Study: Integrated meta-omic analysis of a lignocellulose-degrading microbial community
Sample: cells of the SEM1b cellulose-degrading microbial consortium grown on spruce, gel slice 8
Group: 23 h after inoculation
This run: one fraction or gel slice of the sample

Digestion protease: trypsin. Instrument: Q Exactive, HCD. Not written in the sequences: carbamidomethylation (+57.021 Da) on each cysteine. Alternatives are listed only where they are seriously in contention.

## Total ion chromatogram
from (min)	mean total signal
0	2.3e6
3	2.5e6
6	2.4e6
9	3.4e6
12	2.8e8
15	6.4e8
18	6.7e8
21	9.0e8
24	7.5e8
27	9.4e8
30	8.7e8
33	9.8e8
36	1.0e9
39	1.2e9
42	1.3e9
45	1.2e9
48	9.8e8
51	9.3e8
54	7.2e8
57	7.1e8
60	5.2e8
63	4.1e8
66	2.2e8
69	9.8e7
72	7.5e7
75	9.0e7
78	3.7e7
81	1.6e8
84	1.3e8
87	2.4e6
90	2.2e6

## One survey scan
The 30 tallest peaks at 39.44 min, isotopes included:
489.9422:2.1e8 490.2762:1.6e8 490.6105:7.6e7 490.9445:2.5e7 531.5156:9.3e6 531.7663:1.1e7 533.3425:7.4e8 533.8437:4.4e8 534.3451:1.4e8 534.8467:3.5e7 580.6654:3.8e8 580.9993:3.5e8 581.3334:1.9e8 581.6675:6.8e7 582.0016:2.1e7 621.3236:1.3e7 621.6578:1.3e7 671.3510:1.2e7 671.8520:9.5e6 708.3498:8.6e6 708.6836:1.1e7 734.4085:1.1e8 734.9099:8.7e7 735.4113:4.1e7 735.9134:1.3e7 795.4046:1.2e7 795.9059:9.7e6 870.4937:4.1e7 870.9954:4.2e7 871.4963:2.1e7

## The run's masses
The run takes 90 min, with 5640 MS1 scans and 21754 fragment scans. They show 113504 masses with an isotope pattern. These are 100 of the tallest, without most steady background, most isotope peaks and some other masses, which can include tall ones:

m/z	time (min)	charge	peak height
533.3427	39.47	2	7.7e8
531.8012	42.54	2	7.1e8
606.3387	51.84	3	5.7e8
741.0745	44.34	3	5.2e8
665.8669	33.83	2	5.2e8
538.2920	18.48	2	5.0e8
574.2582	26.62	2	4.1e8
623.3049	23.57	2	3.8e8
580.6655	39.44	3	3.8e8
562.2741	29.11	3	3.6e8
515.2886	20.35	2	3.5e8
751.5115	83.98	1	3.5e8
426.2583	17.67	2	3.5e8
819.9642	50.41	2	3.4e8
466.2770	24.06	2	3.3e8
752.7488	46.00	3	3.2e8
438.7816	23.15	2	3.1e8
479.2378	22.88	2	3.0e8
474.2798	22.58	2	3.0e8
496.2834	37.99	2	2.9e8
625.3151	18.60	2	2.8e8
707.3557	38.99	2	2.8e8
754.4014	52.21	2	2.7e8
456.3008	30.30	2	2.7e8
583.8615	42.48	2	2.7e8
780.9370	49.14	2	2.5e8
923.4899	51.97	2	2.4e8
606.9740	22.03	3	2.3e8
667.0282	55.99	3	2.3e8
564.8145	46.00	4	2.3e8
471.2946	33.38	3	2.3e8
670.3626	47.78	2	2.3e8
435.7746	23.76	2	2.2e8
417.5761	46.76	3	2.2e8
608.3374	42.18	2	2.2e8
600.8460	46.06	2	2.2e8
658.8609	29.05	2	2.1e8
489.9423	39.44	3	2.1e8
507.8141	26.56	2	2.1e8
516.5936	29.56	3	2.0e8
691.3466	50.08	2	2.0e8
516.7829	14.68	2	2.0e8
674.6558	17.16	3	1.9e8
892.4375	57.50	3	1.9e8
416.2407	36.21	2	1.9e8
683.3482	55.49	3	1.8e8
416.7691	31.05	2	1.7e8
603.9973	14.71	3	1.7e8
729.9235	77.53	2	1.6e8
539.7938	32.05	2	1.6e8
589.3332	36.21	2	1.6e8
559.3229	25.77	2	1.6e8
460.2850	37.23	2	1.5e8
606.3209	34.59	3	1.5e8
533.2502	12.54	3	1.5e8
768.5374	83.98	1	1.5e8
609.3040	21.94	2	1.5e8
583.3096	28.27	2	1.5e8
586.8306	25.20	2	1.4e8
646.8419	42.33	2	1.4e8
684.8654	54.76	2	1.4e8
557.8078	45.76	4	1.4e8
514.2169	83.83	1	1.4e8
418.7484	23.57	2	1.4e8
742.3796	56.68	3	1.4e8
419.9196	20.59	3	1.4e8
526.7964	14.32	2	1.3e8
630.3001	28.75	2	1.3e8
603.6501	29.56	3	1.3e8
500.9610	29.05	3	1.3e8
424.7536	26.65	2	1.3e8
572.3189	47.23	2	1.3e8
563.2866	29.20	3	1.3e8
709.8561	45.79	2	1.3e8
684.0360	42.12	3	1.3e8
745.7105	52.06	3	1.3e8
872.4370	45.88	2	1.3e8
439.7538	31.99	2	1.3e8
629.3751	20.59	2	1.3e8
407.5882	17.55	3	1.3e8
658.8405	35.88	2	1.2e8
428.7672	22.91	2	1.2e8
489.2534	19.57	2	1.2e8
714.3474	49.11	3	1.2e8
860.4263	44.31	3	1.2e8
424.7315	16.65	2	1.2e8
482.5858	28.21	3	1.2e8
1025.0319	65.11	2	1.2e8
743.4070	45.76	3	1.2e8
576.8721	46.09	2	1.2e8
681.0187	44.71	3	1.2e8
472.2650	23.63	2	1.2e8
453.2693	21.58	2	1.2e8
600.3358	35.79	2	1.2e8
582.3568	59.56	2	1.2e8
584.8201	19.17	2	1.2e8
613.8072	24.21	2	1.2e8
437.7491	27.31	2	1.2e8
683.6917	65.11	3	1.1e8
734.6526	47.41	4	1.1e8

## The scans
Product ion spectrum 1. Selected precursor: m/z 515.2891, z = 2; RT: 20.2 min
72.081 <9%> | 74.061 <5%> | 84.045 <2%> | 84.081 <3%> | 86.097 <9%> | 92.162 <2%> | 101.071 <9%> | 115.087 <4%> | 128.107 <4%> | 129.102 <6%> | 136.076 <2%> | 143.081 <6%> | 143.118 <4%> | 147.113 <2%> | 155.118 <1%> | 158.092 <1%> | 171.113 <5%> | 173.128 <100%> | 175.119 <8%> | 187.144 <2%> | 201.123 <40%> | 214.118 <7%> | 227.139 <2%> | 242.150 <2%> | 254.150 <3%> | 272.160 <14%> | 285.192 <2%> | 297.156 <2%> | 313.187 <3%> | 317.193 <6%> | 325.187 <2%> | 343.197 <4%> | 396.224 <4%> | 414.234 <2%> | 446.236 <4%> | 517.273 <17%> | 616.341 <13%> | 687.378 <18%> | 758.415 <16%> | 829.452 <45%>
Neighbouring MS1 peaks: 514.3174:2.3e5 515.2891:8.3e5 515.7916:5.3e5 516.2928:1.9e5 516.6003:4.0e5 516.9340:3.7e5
Fragment assignments:
y1: 175.119
y3: 317.193
y4: 446.236
y5: 517.273
y6: 616.341
y7: 687.378
y8: 758.415
y9: 829.452
b2: 201.123
b3: 272.160
b4: 343.197
b5: 414.234
y1-NH3: 158.092
b3-H2O: 254.150
b4-H2O: 325.187
b5-H2O: 396.224
a1: 74.061
a2: 173.128
int(AA-CO): 115.087
int(AA): 143.081
int(VA-CO): 143.118
int(VA): 171.113
int(AAA): 214.118
int(VAA): 242.150
int(VAAA): 313.187
imm. V: 72.081
imm. E-H2O: 84.045
Candidates, best first:
- TVAAAVAEAAR - 99%

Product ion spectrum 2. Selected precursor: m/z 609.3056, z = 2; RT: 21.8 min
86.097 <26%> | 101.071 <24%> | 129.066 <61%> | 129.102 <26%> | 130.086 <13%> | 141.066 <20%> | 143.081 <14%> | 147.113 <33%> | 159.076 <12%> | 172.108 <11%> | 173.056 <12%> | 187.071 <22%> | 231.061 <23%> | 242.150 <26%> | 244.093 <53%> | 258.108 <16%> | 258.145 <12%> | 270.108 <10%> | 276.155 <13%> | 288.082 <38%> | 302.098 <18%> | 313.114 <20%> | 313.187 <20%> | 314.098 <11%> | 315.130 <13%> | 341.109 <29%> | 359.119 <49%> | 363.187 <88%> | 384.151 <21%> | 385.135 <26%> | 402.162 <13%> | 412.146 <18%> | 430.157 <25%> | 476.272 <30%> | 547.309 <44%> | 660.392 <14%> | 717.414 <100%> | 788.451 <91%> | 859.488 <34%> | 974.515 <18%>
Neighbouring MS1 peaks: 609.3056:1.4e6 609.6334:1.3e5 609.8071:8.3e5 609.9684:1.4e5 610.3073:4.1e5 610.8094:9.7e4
Fragment assignments:
y1: 147.113
y2: 276.155
y3: 363.187
y4: 476.272
y5: 547.309
y6: 660.392
y7: 717.414
y8: 788.451
y9: 859.488
y10: 974.515
b2: 129.066
b3: 244.093
b4: 359.119
b5: 430.157
y1-H2O: 129.102
y1-NH3: 130.086
y2-H2O: 258.145
b4-H2O: 341.109
b5-H2O: 412.146
a2: 101.071
a5: 402.162
int(AA): 143.081
int(DA-CO): 159.076
int(GD): 173.056
int(DA): 187.071
int(DD): 231.061
int(AGL): 242.150
int(DAA): 258.108
int(GDD): 288.082
int(DDA): 302.098
int(AAGL): 313.187
int(DAAG): 315.130
imm. L/I: 86.097
Candidates, best first:
- AGDDAAGLAISEK - 99%

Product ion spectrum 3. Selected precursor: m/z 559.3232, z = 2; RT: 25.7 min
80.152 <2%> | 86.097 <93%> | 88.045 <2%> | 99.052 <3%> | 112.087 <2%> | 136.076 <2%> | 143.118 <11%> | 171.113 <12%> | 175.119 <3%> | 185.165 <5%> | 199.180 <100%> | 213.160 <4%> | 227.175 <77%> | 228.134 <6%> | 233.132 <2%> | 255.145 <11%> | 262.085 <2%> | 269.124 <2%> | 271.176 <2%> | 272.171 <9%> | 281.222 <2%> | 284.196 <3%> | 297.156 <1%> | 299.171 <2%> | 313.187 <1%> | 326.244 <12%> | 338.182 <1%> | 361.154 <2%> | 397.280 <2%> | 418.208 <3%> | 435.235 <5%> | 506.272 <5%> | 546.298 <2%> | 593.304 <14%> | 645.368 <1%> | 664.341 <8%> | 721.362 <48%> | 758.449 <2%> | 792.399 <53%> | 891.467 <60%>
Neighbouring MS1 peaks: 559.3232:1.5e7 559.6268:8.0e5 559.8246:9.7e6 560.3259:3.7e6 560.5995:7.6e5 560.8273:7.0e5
Fragment assignments:
y1: 175.119
y2: 272.171
y3: 435.235
y4: 506.272
y5: 593.304
y5^2+: 297.156
y6: 664.341
y7: 721.362
y8: 792.399
y9: 891.467
b2: 227.175
b3: 326.244
b4: 397.280
y2-NH3: 255.145
y3-NH3: 418.208
a2: 199.180
int(VA-CO): 143.118
int(VA): 171.113
int(IV-CO): 185.165
int(IV): 213.160
int(VAG): 228.134
int(IVA): 284.196
int(VAGA): 299.171
imm. L/I: 86.097
imm. R-NH3: 112.087
imm. Y: 136.076
Candidates, best first:
- LIVAGASAYPR - 99%

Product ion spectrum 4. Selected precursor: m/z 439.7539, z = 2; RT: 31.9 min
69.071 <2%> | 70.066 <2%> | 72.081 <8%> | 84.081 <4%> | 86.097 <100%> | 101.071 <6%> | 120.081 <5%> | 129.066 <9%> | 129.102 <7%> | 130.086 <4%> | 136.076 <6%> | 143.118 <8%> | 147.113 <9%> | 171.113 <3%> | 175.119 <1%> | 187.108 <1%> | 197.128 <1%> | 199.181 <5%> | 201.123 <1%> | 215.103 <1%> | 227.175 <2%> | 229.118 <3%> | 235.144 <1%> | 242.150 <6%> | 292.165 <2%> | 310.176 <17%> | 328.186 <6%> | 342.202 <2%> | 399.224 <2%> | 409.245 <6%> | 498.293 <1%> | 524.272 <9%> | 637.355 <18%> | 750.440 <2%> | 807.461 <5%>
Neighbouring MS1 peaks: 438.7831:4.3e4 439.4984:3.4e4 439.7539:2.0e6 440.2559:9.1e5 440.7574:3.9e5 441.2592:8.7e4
Fragment assignments:
y1: 147.113
y2: 310.176
y3: 409.245
y4: 524.272
y5: 637.355
y6: 750.440
y7: 807.461
b2: 129.066
b3: 242.150
y1-H2O: 129.102
y1-NH3: 130.086
y2-H2O: 292.165
a2: 101.071
int(GI-CO): 143.118
int(GI): 171.113
int(DV-CO): 187.108
int(IL-CO): 199.181
int(LD-CO): 201.123
int(DV): 215.103
int(IL): 227.175
int(LD): 229.118
int(LDV): 328.186
int(ILD): 342.202
int(GILD): 399.224
imm. V: 72.081
imm. K-NH3: 84.081
imm. L/I: 86.097
imm. Y: 136.076
Candidates, best first:
- AGILDVYK - 99%

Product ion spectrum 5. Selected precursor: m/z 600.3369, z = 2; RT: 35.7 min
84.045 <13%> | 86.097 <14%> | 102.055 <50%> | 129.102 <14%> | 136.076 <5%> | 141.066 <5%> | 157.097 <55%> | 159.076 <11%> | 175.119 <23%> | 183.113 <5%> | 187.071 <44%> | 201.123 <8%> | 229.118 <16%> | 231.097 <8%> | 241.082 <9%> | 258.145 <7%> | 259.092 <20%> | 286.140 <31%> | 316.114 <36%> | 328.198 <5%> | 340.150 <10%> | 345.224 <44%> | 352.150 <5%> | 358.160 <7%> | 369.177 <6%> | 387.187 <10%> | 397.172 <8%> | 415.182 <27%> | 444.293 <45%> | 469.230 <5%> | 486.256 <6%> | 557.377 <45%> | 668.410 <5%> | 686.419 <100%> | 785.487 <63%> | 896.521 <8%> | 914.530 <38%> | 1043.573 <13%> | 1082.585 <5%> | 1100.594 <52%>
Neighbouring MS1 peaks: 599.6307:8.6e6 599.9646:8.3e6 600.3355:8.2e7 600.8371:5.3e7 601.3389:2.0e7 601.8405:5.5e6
Fragment assignments:
y1: 175.119
y3: 345.224
y4: 444.293
y5: 557.377
y6: 686.419
y7: 785.487
y8: 914.530
y9: 1043.573
y10: 1100.594
b2: 157.097
b3: 286.140
b4: 415.182
y3-NH3: 328.198
y6-H2O: 668.410
y8-H2O: 896.521
y10-H2O: 1082.585
b4-H2O: 397.172
a2: 129.102
a3: 258.145
a4: 387.187
int(GE-CO): 159.076
int(GE): 187.071
int(EV-CO): 201.123
int(EV): 229.118
int(EE-CO): 231.097
int(EE-H2O): 241.082
int(EE): 259.092
int(GEE): 316.114
int(EEV-H2O): 340.150
int(EEV): 358.160
imm. E-H2O: 84.045
imm. L/I: 86.097
imm. E: 102.055
Candidates, best first:
- VGEEVEIVGLR - 99%

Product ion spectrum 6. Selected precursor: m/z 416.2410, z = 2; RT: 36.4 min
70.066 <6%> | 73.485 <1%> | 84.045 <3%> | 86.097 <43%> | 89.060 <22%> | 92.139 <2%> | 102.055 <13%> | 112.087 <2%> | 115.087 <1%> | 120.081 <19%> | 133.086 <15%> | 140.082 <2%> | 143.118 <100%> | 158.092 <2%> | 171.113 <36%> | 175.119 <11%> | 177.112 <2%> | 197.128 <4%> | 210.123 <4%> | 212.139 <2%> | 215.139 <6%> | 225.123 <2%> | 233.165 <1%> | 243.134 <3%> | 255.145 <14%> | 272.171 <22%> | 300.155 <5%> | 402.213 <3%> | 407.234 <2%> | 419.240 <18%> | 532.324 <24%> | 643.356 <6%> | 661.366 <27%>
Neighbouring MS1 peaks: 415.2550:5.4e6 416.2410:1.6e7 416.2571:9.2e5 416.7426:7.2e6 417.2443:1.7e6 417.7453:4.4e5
Fragment assignments:
y1: 175.119
y2: 272.171
y3: 419.240
y4: 532.324
y5: 661.366
b2: 171.113
b3: 300.155
y1-NH3: 158.092
y2-NH3: 255.145
y3-NH3: 402.213
y5-H2O: 643.356
a2: 143.118
prec-H2O^2+: 407.234
int(LE-CO): 215.139
int(LE-H2O): 225.123
int(LE): 243.134
imm. P: 70.066
imm. E-H2O: 84.045
imm. L/I: 86.097
imm. E: 102.055
imm. R-NH3: 112.087
imm. F: 120.081
Candidates, best first:
- GLELFPR - 99%

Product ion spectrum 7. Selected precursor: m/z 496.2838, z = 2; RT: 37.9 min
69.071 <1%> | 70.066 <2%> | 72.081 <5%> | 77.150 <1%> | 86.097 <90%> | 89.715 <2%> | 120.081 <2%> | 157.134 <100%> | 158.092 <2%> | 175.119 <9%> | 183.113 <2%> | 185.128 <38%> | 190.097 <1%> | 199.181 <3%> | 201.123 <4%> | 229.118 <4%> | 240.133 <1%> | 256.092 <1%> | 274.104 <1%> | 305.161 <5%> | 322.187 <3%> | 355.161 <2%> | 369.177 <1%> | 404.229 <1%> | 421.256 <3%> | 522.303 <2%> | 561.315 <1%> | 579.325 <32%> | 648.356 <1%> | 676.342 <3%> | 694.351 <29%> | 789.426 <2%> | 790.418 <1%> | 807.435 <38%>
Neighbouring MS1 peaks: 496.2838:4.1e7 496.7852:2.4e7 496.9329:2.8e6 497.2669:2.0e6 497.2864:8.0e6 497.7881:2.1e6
Fragment assignments:
y1: 175.119
y2: 322.187
y3: 421.256
y4: 522.303
y5: 579.325
y6: 694.351
y7: 807.435
b2: 185.128
y1-NH3: 158.092
y2-NH3: 305.161
y5-H2O: 561.315
y6-H2O: 676.342
y7-H2O: 789.426
a2: 157.134
int(TV-H2O): 183.113
int(TV): 201.123
int(LD): 229.118
int(DGT-H2O): 256.092
int(DGT): 274.104
imm. V: 72.081
imm. L/I: 86.097
imm. F: 120.081
Candidates, best first:
- AILDGTVFR - 99%

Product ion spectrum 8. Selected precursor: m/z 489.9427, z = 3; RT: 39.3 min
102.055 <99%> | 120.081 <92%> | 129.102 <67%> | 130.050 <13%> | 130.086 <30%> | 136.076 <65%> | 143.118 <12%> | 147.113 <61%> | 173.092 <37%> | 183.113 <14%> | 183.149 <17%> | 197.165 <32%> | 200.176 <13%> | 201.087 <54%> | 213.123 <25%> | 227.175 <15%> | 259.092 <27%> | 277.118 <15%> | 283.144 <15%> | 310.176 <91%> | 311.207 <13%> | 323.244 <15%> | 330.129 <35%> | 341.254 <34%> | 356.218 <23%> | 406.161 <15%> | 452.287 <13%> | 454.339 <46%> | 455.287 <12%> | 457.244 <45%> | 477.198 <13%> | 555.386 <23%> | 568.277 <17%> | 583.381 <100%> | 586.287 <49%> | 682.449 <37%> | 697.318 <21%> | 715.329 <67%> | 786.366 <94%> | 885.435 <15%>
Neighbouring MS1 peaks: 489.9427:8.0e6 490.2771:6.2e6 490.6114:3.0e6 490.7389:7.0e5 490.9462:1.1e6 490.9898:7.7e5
Fragment assignments:
y1: 147.113
y2: 310.176
y3: 457.244
y4: 586.287
y5: 715.329
y6: 786.366
y7: 885.435
b3: 341.254
b4: 454.339
b5: 583.381
b6: 682.449
y1-H2O: 129.102
y1-NH3: 130.086
y4-H2O: 568.277
y5-H2O: 697.318
b3-H2O: 323.244
a2: 200.176
a5: 555.386
int(AE-CO): 173.092
int(AE): 201.087
int(IL): 227.175
int(EE): 259.092
int(EF): 277.118
int(AEE): 330.129
int(ILE): 356.218
int(EEF): 406.161
int(VILE): 455.287
int(AEEF): 477.198
imm. E: 102.055
imm. F: 120.081
imm. Y: 136.076
Candidates, best first:
- KVILEVAEEFYK - 99%

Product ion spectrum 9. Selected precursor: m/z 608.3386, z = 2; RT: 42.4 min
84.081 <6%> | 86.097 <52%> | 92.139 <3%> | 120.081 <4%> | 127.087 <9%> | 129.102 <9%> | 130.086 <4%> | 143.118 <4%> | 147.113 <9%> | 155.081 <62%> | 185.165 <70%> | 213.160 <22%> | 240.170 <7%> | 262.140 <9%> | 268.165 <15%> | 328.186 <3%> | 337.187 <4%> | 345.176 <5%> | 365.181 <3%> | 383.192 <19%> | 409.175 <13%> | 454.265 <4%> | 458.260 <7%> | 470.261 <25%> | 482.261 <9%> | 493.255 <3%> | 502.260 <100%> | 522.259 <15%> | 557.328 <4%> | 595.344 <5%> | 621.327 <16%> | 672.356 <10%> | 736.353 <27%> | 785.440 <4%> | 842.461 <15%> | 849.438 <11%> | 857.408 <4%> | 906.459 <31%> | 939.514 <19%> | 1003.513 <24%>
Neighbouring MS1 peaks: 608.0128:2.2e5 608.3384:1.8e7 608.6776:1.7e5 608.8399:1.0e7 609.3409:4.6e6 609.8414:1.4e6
Fragment assignments:
y1: 147.113
y2: 262.140
y3: 409.175
y4: 522.259
y5: 621.327
y6: 736.353
y7: 849.438
y8: 906.459
y9: 1003.513
y9^2+: 502.260
b2: 213.160
b6: 595.344
y1-H2O: 129.102
y1-NH3: 130.086
y3-CH4SO: 345.176
y4-CH4SO: 458.260
y5-CH4SO: 557.328
y6-CH4SO: 672.356
y7-CH4SO: 785.440
y8-CH4SO: 842.461
y9-CH4SO: 939.514
y9-CH4SO^2+: 470.261
y9-H2O^2+: 493.255
a2: 185.165
int(PG-CO): 127.087
int(PG): 155.081
int(LPG): 268.165
int(IDV): 328.186
int(PGID): 383.192
int(PGIDV): 482.261
imm. K-NH3: 84.081
imm. L/I: 86.097
Candidates, best first:
- VLPGIDVLM(ox)DK - 99%

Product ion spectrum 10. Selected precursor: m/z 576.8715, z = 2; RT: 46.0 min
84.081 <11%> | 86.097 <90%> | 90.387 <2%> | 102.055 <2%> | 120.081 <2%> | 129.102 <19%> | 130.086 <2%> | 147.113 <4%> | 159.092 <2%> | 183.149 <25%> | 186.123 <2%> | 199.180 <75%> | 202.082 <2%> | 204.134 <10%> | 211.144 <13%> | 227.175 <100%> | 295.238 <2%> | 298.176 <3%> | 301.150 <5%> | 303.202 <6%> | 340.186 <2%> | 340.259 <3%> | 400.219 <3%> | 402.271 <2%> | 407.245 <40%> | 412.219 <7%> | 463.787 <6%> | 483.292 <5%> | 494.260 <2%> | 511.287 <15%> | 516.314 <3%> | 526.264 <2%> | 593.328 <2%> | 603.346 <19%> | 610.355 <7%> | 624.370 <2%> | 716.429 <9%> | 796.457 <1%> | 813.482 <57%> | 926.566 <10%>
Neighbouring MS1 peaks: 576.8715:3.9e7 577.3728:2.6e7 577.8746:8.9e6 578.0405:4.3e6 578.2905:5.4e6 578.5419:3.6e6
Fragment assignments:
y1: 147.113
y2: 204.134
y3: 303.202
y4: 402.271
y5: 516.314
y6: 603.346
y7: 716.429
y8: 813.482
y8^2+: 407.245
y9: 926.566
y9^2+: 463.787
b2: 227.175
b3: 340.259
y1-H2O: 129.102
y1-NH3: 130.086
y2-H2O: 186.123
y8-NH3: 796.457
a2: 199.180
int(LP-CO): 183.149
int(SN): 202.082
int(LP): 211.144
int(PIS): 298.176
int(SNV): 301.150
int(SNVV): 400.219
int(PISN): 412.219
int(PISNV): 511.287
int(PISNVV): 610.355
imm. K-NH3: 84.081
imm. L/I: 86.097
Candidates, best first:
- LLLPISNVVGK - 99%

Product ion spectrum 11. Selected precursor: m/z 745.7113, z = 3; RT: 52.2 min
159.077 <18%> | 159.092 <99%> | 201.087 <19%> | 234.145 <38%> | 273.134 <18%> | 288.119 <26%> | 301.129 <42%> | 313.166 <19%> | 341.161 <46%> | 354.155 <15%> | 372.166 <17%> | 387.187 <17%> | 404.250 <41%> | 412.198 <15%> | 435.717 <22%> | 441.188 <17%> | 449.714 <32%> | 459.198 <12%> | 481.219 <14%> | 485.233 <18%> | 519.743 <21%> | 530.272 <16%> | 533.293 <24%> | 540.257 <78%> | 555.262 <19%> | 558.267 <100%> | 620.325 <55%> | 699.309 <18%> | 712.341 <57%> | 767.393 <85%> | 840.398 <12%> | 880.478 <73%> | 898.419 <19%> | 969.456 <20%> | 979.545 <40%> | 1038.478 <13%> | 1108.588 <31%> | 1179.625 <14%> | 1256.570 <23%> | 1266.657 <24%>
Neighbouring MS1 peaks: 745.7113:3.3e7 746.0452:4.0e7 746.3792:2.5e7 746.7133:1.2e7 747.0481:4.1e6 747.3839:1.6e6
Fragment assignments:
y2: 234.145
y4: 404.250
y5: 533.293
y6: 620.325
y7: 767.393
y8: 880.478
y9: 979.545
y10: 1108.588
y11: 1179.625
y12: 1266.657
b2: 301.129
b3: 372.166
b4: 459.198
b5: 558.267
b7: 712.341
b8: 898.419
b8^2+: 449.714
b9: 969.456
b9^2+: 485.233
b12: 1256.570
b3-H2O: 354.155
b4-H2O: 441.188
b5-H2O: 540.257
b10-H2O: 1038.478
b10-H2O^2+: 519.743
b11-H2O^2+: 555.262
a2: 273.134
a5: 530.272
int(AS): 159.077
int(AE): 201.087
int(SAE): 288.119
int(PGW): 341.161
int(SAEV): 387.187
int(PGWA): 412.198
imm. W: 159.092
Candidates, best first:
- HYASVPGWASAEVIFSEGLSK - 99%

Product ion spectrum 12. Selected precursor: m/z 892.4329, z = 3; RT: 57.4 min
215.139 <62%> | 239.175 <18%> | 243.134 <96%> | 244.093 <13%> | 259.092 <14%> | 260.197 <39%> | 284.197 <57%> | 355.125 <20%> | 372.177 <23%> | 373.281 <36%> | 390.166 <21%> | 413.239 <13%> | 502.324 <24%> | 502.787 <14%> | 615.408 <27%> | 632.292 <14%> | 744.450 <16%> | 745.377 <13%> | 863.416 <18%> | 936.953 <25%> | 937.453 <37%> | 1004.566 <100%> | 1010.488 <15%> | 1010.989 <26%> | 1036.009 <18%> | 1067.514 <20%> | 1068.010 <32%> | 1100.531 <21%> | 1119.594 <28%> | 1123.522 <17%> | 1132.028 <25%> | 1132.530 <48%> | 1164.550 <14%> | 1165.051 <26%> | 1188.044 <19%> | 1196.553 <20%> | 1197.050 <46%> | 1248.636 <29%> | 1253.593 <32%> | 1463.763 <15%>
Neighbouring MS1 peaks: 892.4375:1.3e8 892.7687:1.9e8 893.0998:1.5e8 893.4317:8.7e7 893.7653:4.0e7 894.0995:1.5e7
Fragment assignments:
y2: 260.197
y3: 373.281
y4: 502.324
y5: 615.408
y6: 744.450
y8: 1004.566
y8^2+: 502.787
y9: 1119.594
y10: 1248.636
y12: 1463.763
y14^2+: 863.416
y15^2+: 936.953
y16^2+: 1010.488
y17^2+: 1067.514
y18^2+: 1132.028
y19^2+: 1196.553
b3: 284.197
b4: 413.239
y18-NH3^2+: 1123.522
y19-CH4SO^2+: 1164.550
y19-NH3^2+: 1188.044
int(LE-CO): 215.139
int(LE): 243.134
int(EN): 244.093
int(EE): 259.092
int(LEE): 372.177
int(PYE): 390.166
int(PYELE): 632.292
int(PYELEL): 745.377
y15^2+ iso1: 937.453
y16^2+ iso1: 1010.989
y17^2+ iso1: 1068.010
y18^2+ iso1: 1132.530
y19-CH4SO^2+ iso1: 1165.051
y19^2+ iso1: 1197.050
Candidates, best first:
- GILEENFFDM(ox)SKEDPYELELLK - 99%

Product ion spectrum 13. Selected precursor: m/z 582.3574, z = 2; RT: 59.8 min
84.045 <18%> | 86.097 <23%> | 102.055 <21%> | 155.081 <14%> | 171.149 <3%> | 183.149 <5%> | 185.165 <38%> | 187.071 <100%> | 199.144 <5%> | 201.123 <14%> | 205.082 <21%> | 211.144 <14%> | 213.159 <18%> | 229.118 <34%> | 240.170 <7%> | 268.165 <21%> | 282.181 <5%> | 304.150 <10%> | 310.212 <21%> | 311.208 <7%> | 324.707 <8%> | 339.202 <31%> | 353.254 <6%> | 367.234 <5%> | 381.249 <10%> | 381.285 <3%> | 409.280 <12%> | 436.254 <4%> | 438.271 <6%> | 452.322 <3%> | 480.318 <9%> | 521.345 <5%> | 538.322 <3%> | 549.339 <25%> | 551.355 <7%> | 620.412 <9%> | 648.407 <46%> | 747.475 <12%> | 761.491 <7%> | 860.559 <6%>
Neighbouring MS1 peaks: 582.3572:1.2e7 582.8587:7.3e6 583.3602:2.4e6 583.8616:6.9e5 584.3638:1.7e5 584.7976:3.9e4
Fragment assignments:
y2: 205.082
y3: 304.150
b2: 213.159
b3: 310.212
b4: 367.234
b5: 480.318
b6: 551.355
b7: 648.407
b8: 761.491
b9: 860.559
y2-H2O: 187.071
a2: 185.165
a5: 452.322
a7: 620.412
int(PG): 155.081
int(VV-CO): 171.149
int(LP-CO): 183.149
int(VV): 199.144
int(VE-CO): 201.123
int(LP): 211.144
int(VE): 229.118
int(LPG): 268.165
int(IAP): 282.181
int(PGIA): 339.202
int(LPGI): 381.249
int(PLVV): 409.280
int(PGIAP): 436.254
int(PLVVE): 538.322
int(PGIAPL): 549.339
imm. E-H2O: 84.045
imm. L/I: 86.097
imm. E: 102.055
Candidates, best first:
- VLPGIAPLVVEG - 99%

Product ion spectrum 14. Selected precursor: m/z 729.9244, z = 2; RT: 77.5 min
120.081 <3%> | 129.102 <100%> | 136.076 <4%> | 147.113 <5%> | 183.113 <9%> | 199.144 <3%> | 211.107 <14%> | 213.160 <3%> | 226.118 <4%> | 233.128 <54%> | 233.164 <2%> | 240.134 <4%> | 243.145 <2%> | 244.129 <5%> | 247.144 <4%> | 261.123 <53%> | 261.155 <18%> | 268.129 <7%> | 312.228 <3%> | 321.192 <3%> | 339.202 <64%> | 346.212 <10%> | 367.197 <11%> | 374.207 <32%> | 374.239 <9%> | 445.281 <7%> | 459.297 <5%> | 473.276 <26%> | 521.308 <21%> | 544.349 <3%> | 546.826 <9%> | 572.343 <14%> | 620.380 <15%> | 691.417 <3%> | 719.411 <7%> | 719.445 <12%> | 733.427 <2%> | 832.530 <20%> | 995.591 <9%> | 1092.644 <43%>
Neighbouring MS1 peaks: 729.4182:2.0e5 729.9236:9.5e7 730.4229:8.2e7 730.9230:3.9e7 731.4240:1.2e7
Fragment assignments:
y1: 147.113
y2: 261.155
y3: 374.239
y4: 521.308
y5: 620.380
y6: 719.445
y7: 832.530
y8: 995.591
y9: 1092.644
y9^2+: 546.826
b2: 211.107
b3: 268.129
b4: 367.197
y1-H2O: 129.102
y2-H2O: 243.145
y2-NH3: 244.129
a2: 183.113
a3: 240.134
a4: 339.202
int(IVV): 312.228
int(VVF): 346.212
int(PYI): 374.207
int(IVVF): 459.297
int(VPYI): 473.276
int(PYIVV): 572.343
int(PYIVVF): 719.411
imm. F: 120.081
imm. Y: 136.076
Candidates, best first:
- (pyro)-QVGVPYIVVFLNK - 99%

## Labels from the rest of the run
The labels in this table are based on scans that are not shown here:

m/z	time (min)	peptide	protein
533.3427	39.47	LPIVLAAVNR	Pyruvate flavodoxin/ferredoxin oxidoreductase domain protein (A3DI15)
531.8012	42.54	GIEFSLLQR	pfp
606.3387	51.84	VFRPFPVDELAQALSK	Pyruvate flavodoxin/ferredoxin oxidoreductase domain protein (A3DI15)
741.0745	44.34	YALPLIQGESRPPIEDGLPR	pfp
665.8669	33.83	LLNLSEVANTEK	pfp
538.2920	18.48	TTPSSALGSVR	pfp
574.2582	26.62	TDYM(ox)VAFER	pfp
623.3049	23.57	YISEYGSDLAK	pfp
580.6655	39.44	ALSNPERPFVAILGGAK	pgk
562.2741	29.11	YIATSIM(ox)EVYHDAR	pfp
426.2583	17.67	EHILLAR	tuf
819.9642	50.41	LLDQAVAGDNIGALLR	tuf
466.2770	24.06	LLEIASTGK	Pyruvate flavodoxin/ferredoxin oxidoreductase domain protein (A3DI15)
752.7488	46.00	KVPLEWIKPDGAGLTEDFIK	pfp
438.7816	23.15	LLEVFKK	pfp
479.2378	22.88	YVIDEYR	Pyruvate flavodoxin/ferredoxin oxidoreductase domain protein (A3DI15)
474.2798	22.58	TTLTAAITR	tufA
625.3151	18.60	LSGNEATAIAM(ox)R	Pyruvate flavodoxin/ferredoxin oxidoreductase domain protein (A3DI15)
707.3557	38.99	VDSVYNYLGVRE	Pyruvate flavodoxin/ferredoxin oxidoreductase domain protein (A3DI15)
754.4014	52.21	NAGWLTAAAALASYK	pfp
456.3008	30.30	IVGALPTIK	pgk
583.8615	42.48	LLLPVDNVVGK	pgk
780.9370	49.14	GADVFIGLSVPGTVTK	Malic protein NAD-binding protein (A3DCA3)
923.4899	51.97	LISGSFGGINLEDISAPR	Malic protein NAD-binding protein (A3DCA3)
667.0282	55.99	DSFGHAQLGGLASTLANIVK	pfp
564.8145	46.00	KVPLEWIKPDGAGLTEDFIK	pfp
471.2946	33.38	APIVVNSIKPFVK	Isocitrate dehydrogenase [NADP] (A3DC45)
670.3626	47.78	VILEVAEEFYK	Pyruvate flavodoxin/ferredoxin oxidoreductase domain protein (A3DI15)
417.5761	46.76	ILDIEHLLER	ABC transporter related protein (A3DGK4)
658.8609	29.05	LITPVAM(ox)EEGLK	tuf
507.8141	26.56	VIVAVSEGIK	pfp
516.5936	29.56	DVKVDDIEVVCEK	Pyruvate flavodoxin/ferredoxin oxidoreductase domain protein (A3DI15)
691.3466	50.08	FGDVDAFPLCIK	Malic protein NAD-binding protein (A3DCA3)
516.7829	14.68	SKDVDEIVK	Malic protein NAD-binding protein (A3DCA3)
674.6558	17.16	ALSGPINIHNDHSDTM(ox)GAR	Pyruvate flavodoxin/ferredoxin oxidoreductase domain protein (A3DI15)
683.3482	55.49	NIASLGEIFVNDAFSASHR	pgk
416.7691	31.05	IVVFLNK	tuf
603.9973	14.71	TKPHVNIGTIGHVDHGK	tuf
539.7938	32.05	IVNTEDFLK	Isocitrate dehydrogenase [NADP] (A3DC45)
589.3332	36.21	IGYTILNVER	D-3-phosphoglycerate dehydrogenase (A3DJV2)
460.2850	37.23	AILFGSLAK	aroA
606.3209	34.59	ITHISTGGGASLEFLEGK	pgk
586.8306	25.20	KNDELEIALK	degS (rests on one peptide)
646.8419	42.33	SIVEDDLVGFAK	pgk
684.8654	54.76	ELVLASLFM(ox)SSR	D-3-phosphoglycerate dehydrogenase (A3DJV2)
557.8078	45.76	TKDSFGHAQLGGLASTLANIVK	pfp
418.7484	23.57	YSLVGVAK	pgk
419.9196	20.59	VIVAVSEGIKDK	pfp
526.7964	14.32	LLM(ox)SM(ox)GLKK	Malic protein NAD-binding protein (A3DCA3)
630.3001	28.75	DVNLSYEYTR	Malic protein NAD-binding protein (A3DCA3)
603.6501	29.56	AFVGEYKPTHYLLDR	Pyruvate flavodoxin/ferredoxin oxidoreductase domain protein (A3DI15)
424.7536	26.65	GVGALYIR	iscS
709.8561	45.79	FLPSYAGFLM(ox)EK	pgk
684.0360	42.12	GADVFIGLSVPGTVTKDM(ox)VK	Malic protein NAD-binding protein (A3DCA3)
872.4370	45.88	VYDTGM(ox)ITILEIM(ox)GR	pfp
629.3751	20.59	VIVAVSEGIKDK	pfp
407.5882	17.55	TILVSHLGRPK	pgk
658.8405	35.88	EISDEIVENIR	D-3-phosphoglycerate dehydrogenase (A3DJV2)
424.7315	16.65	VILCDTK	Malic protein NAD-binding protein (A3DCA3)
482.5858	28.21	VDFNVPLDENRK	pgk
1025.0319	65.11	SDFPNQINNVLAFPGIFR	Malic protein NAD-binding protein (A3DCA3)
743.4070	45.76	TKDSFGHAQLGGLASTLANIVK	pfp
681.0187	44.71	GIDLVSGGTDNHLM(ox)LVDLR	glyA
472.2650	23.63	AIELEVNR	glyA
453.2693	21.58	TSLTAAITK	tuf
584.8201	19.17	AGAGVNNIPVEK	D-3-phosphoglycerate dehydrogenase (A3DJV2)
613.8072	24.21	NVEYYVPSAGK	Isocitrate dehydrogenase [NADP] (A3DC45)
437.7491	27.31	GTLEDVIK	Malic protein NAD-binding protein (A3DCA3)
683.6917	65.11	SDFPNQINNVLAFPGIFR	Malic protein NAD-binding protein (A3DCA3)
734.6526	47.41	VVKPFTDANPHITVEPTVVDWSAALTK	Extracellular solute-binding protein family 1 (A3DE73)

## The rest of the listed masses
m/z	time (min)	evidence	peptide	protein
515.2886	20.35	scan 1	TVAAAVAEAAR	Malic protein NAD-binding protein (A3DCA3)
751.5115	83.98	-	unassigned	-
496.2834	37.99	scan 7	AILDGTVFR	Isocitrate dehydrogenase [NADP] (A3DC45)
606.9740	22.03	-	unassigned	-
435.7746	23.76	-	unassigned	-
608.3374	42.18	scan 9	VLPGIDVLM(ox)DK	pgk
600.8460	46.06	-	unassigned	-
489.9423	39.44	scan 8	KVILEVAEEFYK	Pyruvate flavodoxin/ferredoxin oxidoreductase domain protein (A3DI15)
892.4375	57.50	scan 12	GILEENFFDM(ox)SKEDPYELELLK	pfp
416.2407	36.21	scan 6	GLELFPR	D-3-phosphoglycerate dehydrogenase (A3DJV2)
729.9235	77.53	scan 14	(pyro)-QVGVPYIVVFLNK	tuf
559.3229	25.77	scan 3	LIVAGASAYPR	glyA
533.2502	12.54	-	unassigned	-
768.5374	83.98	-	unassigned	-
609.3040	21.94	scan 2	AGDDAAGLAISEK	fla
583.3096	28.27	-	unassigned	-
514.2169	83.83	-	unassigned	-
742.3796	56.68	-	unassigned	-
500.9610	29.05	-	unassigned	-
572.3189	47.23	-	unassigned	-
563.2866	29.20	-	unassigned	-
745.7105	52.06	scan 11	HYASVPGWASAEVIFSEGLSK	Extracellular solute-binding protein family 1 (A3DE73)
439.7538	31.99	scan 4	AGILDVYK	aroA
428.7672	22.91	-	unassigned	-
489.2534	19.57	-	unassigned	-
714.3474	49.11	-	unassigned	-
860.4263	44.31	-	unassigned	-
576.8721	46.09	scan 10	LLLPISNVVGK	pgk
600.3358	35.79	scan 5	VGEEVEIVGLR	tuf
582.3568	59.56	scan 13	VLPGIAPLVVEG	pgk

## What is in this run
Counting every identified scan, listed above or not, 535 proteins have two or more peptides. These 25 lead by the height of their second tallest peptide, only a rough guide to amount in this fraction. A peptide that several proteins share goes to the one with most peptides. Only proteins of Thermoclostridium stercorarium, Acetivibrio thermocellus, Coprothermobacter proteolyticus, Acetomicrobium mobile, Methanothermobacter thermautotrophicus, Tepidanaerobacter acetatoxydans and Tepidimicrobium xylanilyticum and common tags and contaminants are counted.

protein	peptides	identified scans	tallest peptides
Pyruvate flavodoxin/ferredoxin oxidoreductase domain protein (Cthe_2392, A3DI15, Acetivibrio thermocellus)	57	357	7.7e8 5.7e8 3.3e8
Pyrophosphate--fructose 6-phosphate 1-phosphotransferase (pfp, A3DCA6, Acetivibrio thermocellus)	76	333	7.1e8 5.2e8 5.2e8
Elongation factor Tu (tuf, A3DJ00, Acetivibrio thermocellus)	47	191	3.5e8 3.4e8 2.1e8
Phosphoglycerate kinase (pgk, A3DBQ0, Acetivibrio thermocellus)	47	160	3.8e8 2.7e8 2.7e8
Malic protein NAD-binding protein (Cthe_0344, A3DCA3, Acetivibrio thermocellus)	72	240	3.5e8 2.5e8 2.4e8
Isocitrate dehydrogenase [NADP] (Cthe_0285, A3DC45, Acetivibrio thermocellus)	51	182	2.9e8 2.3e8 1.6e8
D-3-phosphoglycerate dehydrogenase (Cthe_3035, A3DJV2, Acetivibrio thermocellus)	29	95	1.9e8 1.6e8 1.4e8
Phosphoglycerate kinase (pgk, B5Y8I0, Coprothermobacter proteolyticus)	45	202	1.8e8 1.4e8 1.4e8
3-phosphoshikimate 1-carboxyvinyltransferase (aroA, A3DGD9, Acetivibrio thermocellus)	38	137	1.5e8 1.3e8 6.4e7
Serine hydroxymethyltransferase (glyA, A3DEB1, Acetivibrio thermocellus)	36	115	1.6e8 1.2e8 1.2e8
Extracellular solute-binding protein family 1 (Cthe_1020, A3DE73, Acetivibrio thermocellus)	45	274	1.3e8 1.1e8 9.5e7
Trypsin (P00761, Sus scrofa), a common contaminant	6	93	9.8e8 1.1e8 6.7e7
Elongation factor Tu (tufA, F4LRF2, Tepidanaerobacter acetatoxydans)	15	51	3.0e8 1.1e8 9.4e7
ABC transporter related protein (Cthe_1862, A3DGK4, Acetivibrio thermocellus)	25	76	2.2e8 8.7e7 7.7e7
Flagellin (fla, L7VMT1, Thermoclostridium stercorarium)	9	41	1.5e8 8.4e7 6.6e7
Elongation factor Tu (tuf, B5Y989, Coprothermobacter proteolyticus)	41	125	1.2e8 7.9e7 7.7e7
Cysteine desulfurase IscS (iscS, A3DDC6, Acetivibrio thermocellus)	23	69	1.3e8 7.2e7 5.0e7
3-isopropylmalate dehydratase large subunit (leuC, A3DHI4, Acetivibrio thermocellus)	27	109	8.3e7 6.3e7 5.6e7
Phosphoglycerate kinase (pgk, L7VTZ3, Thermoclostridium stercorarium)	15	34	1.2e8 6.1e7 3.6e7
Phosphoglycerate kinase (pgk, F4LQV0, Tepidanaerobacter acetatoxydans)	6	12	8.3e7 5.9e7 5.3e7
L-threonine 3-dehydrogenase Tdh (tdh, L7VMY8, Thermoclostridium stercorarium)	16	37	6.1e7 5.5e7 5.4e7
Elongation factor Tu (tuf, A0A1H3D2Z4, Tepidimicrobium xylanilyticum)	9	18	6.9e7 5.5e7 2.7e7
Uroporphyrinogen decarboxylase (URO-D) domain-containing protein (TEPIRE1_0336, U4QIK4, Tepidanaerobacter acetatoxydans)	9	16	6.3e7 5.3e7 2.3e7
Coenzyme F420 hydrogenase subunit alpha (frhA, P19496, Methanothermobacter thermautotrophicus)	26	59	5.5e7 5.2e7 4.3e7
2-aminoadipate transaminase (SAMN05660923_02478, A0A1H3CEZ7, Tepidimicrobium xylanilyticum)	8	10	9.8e7 4.6e7 3.9e7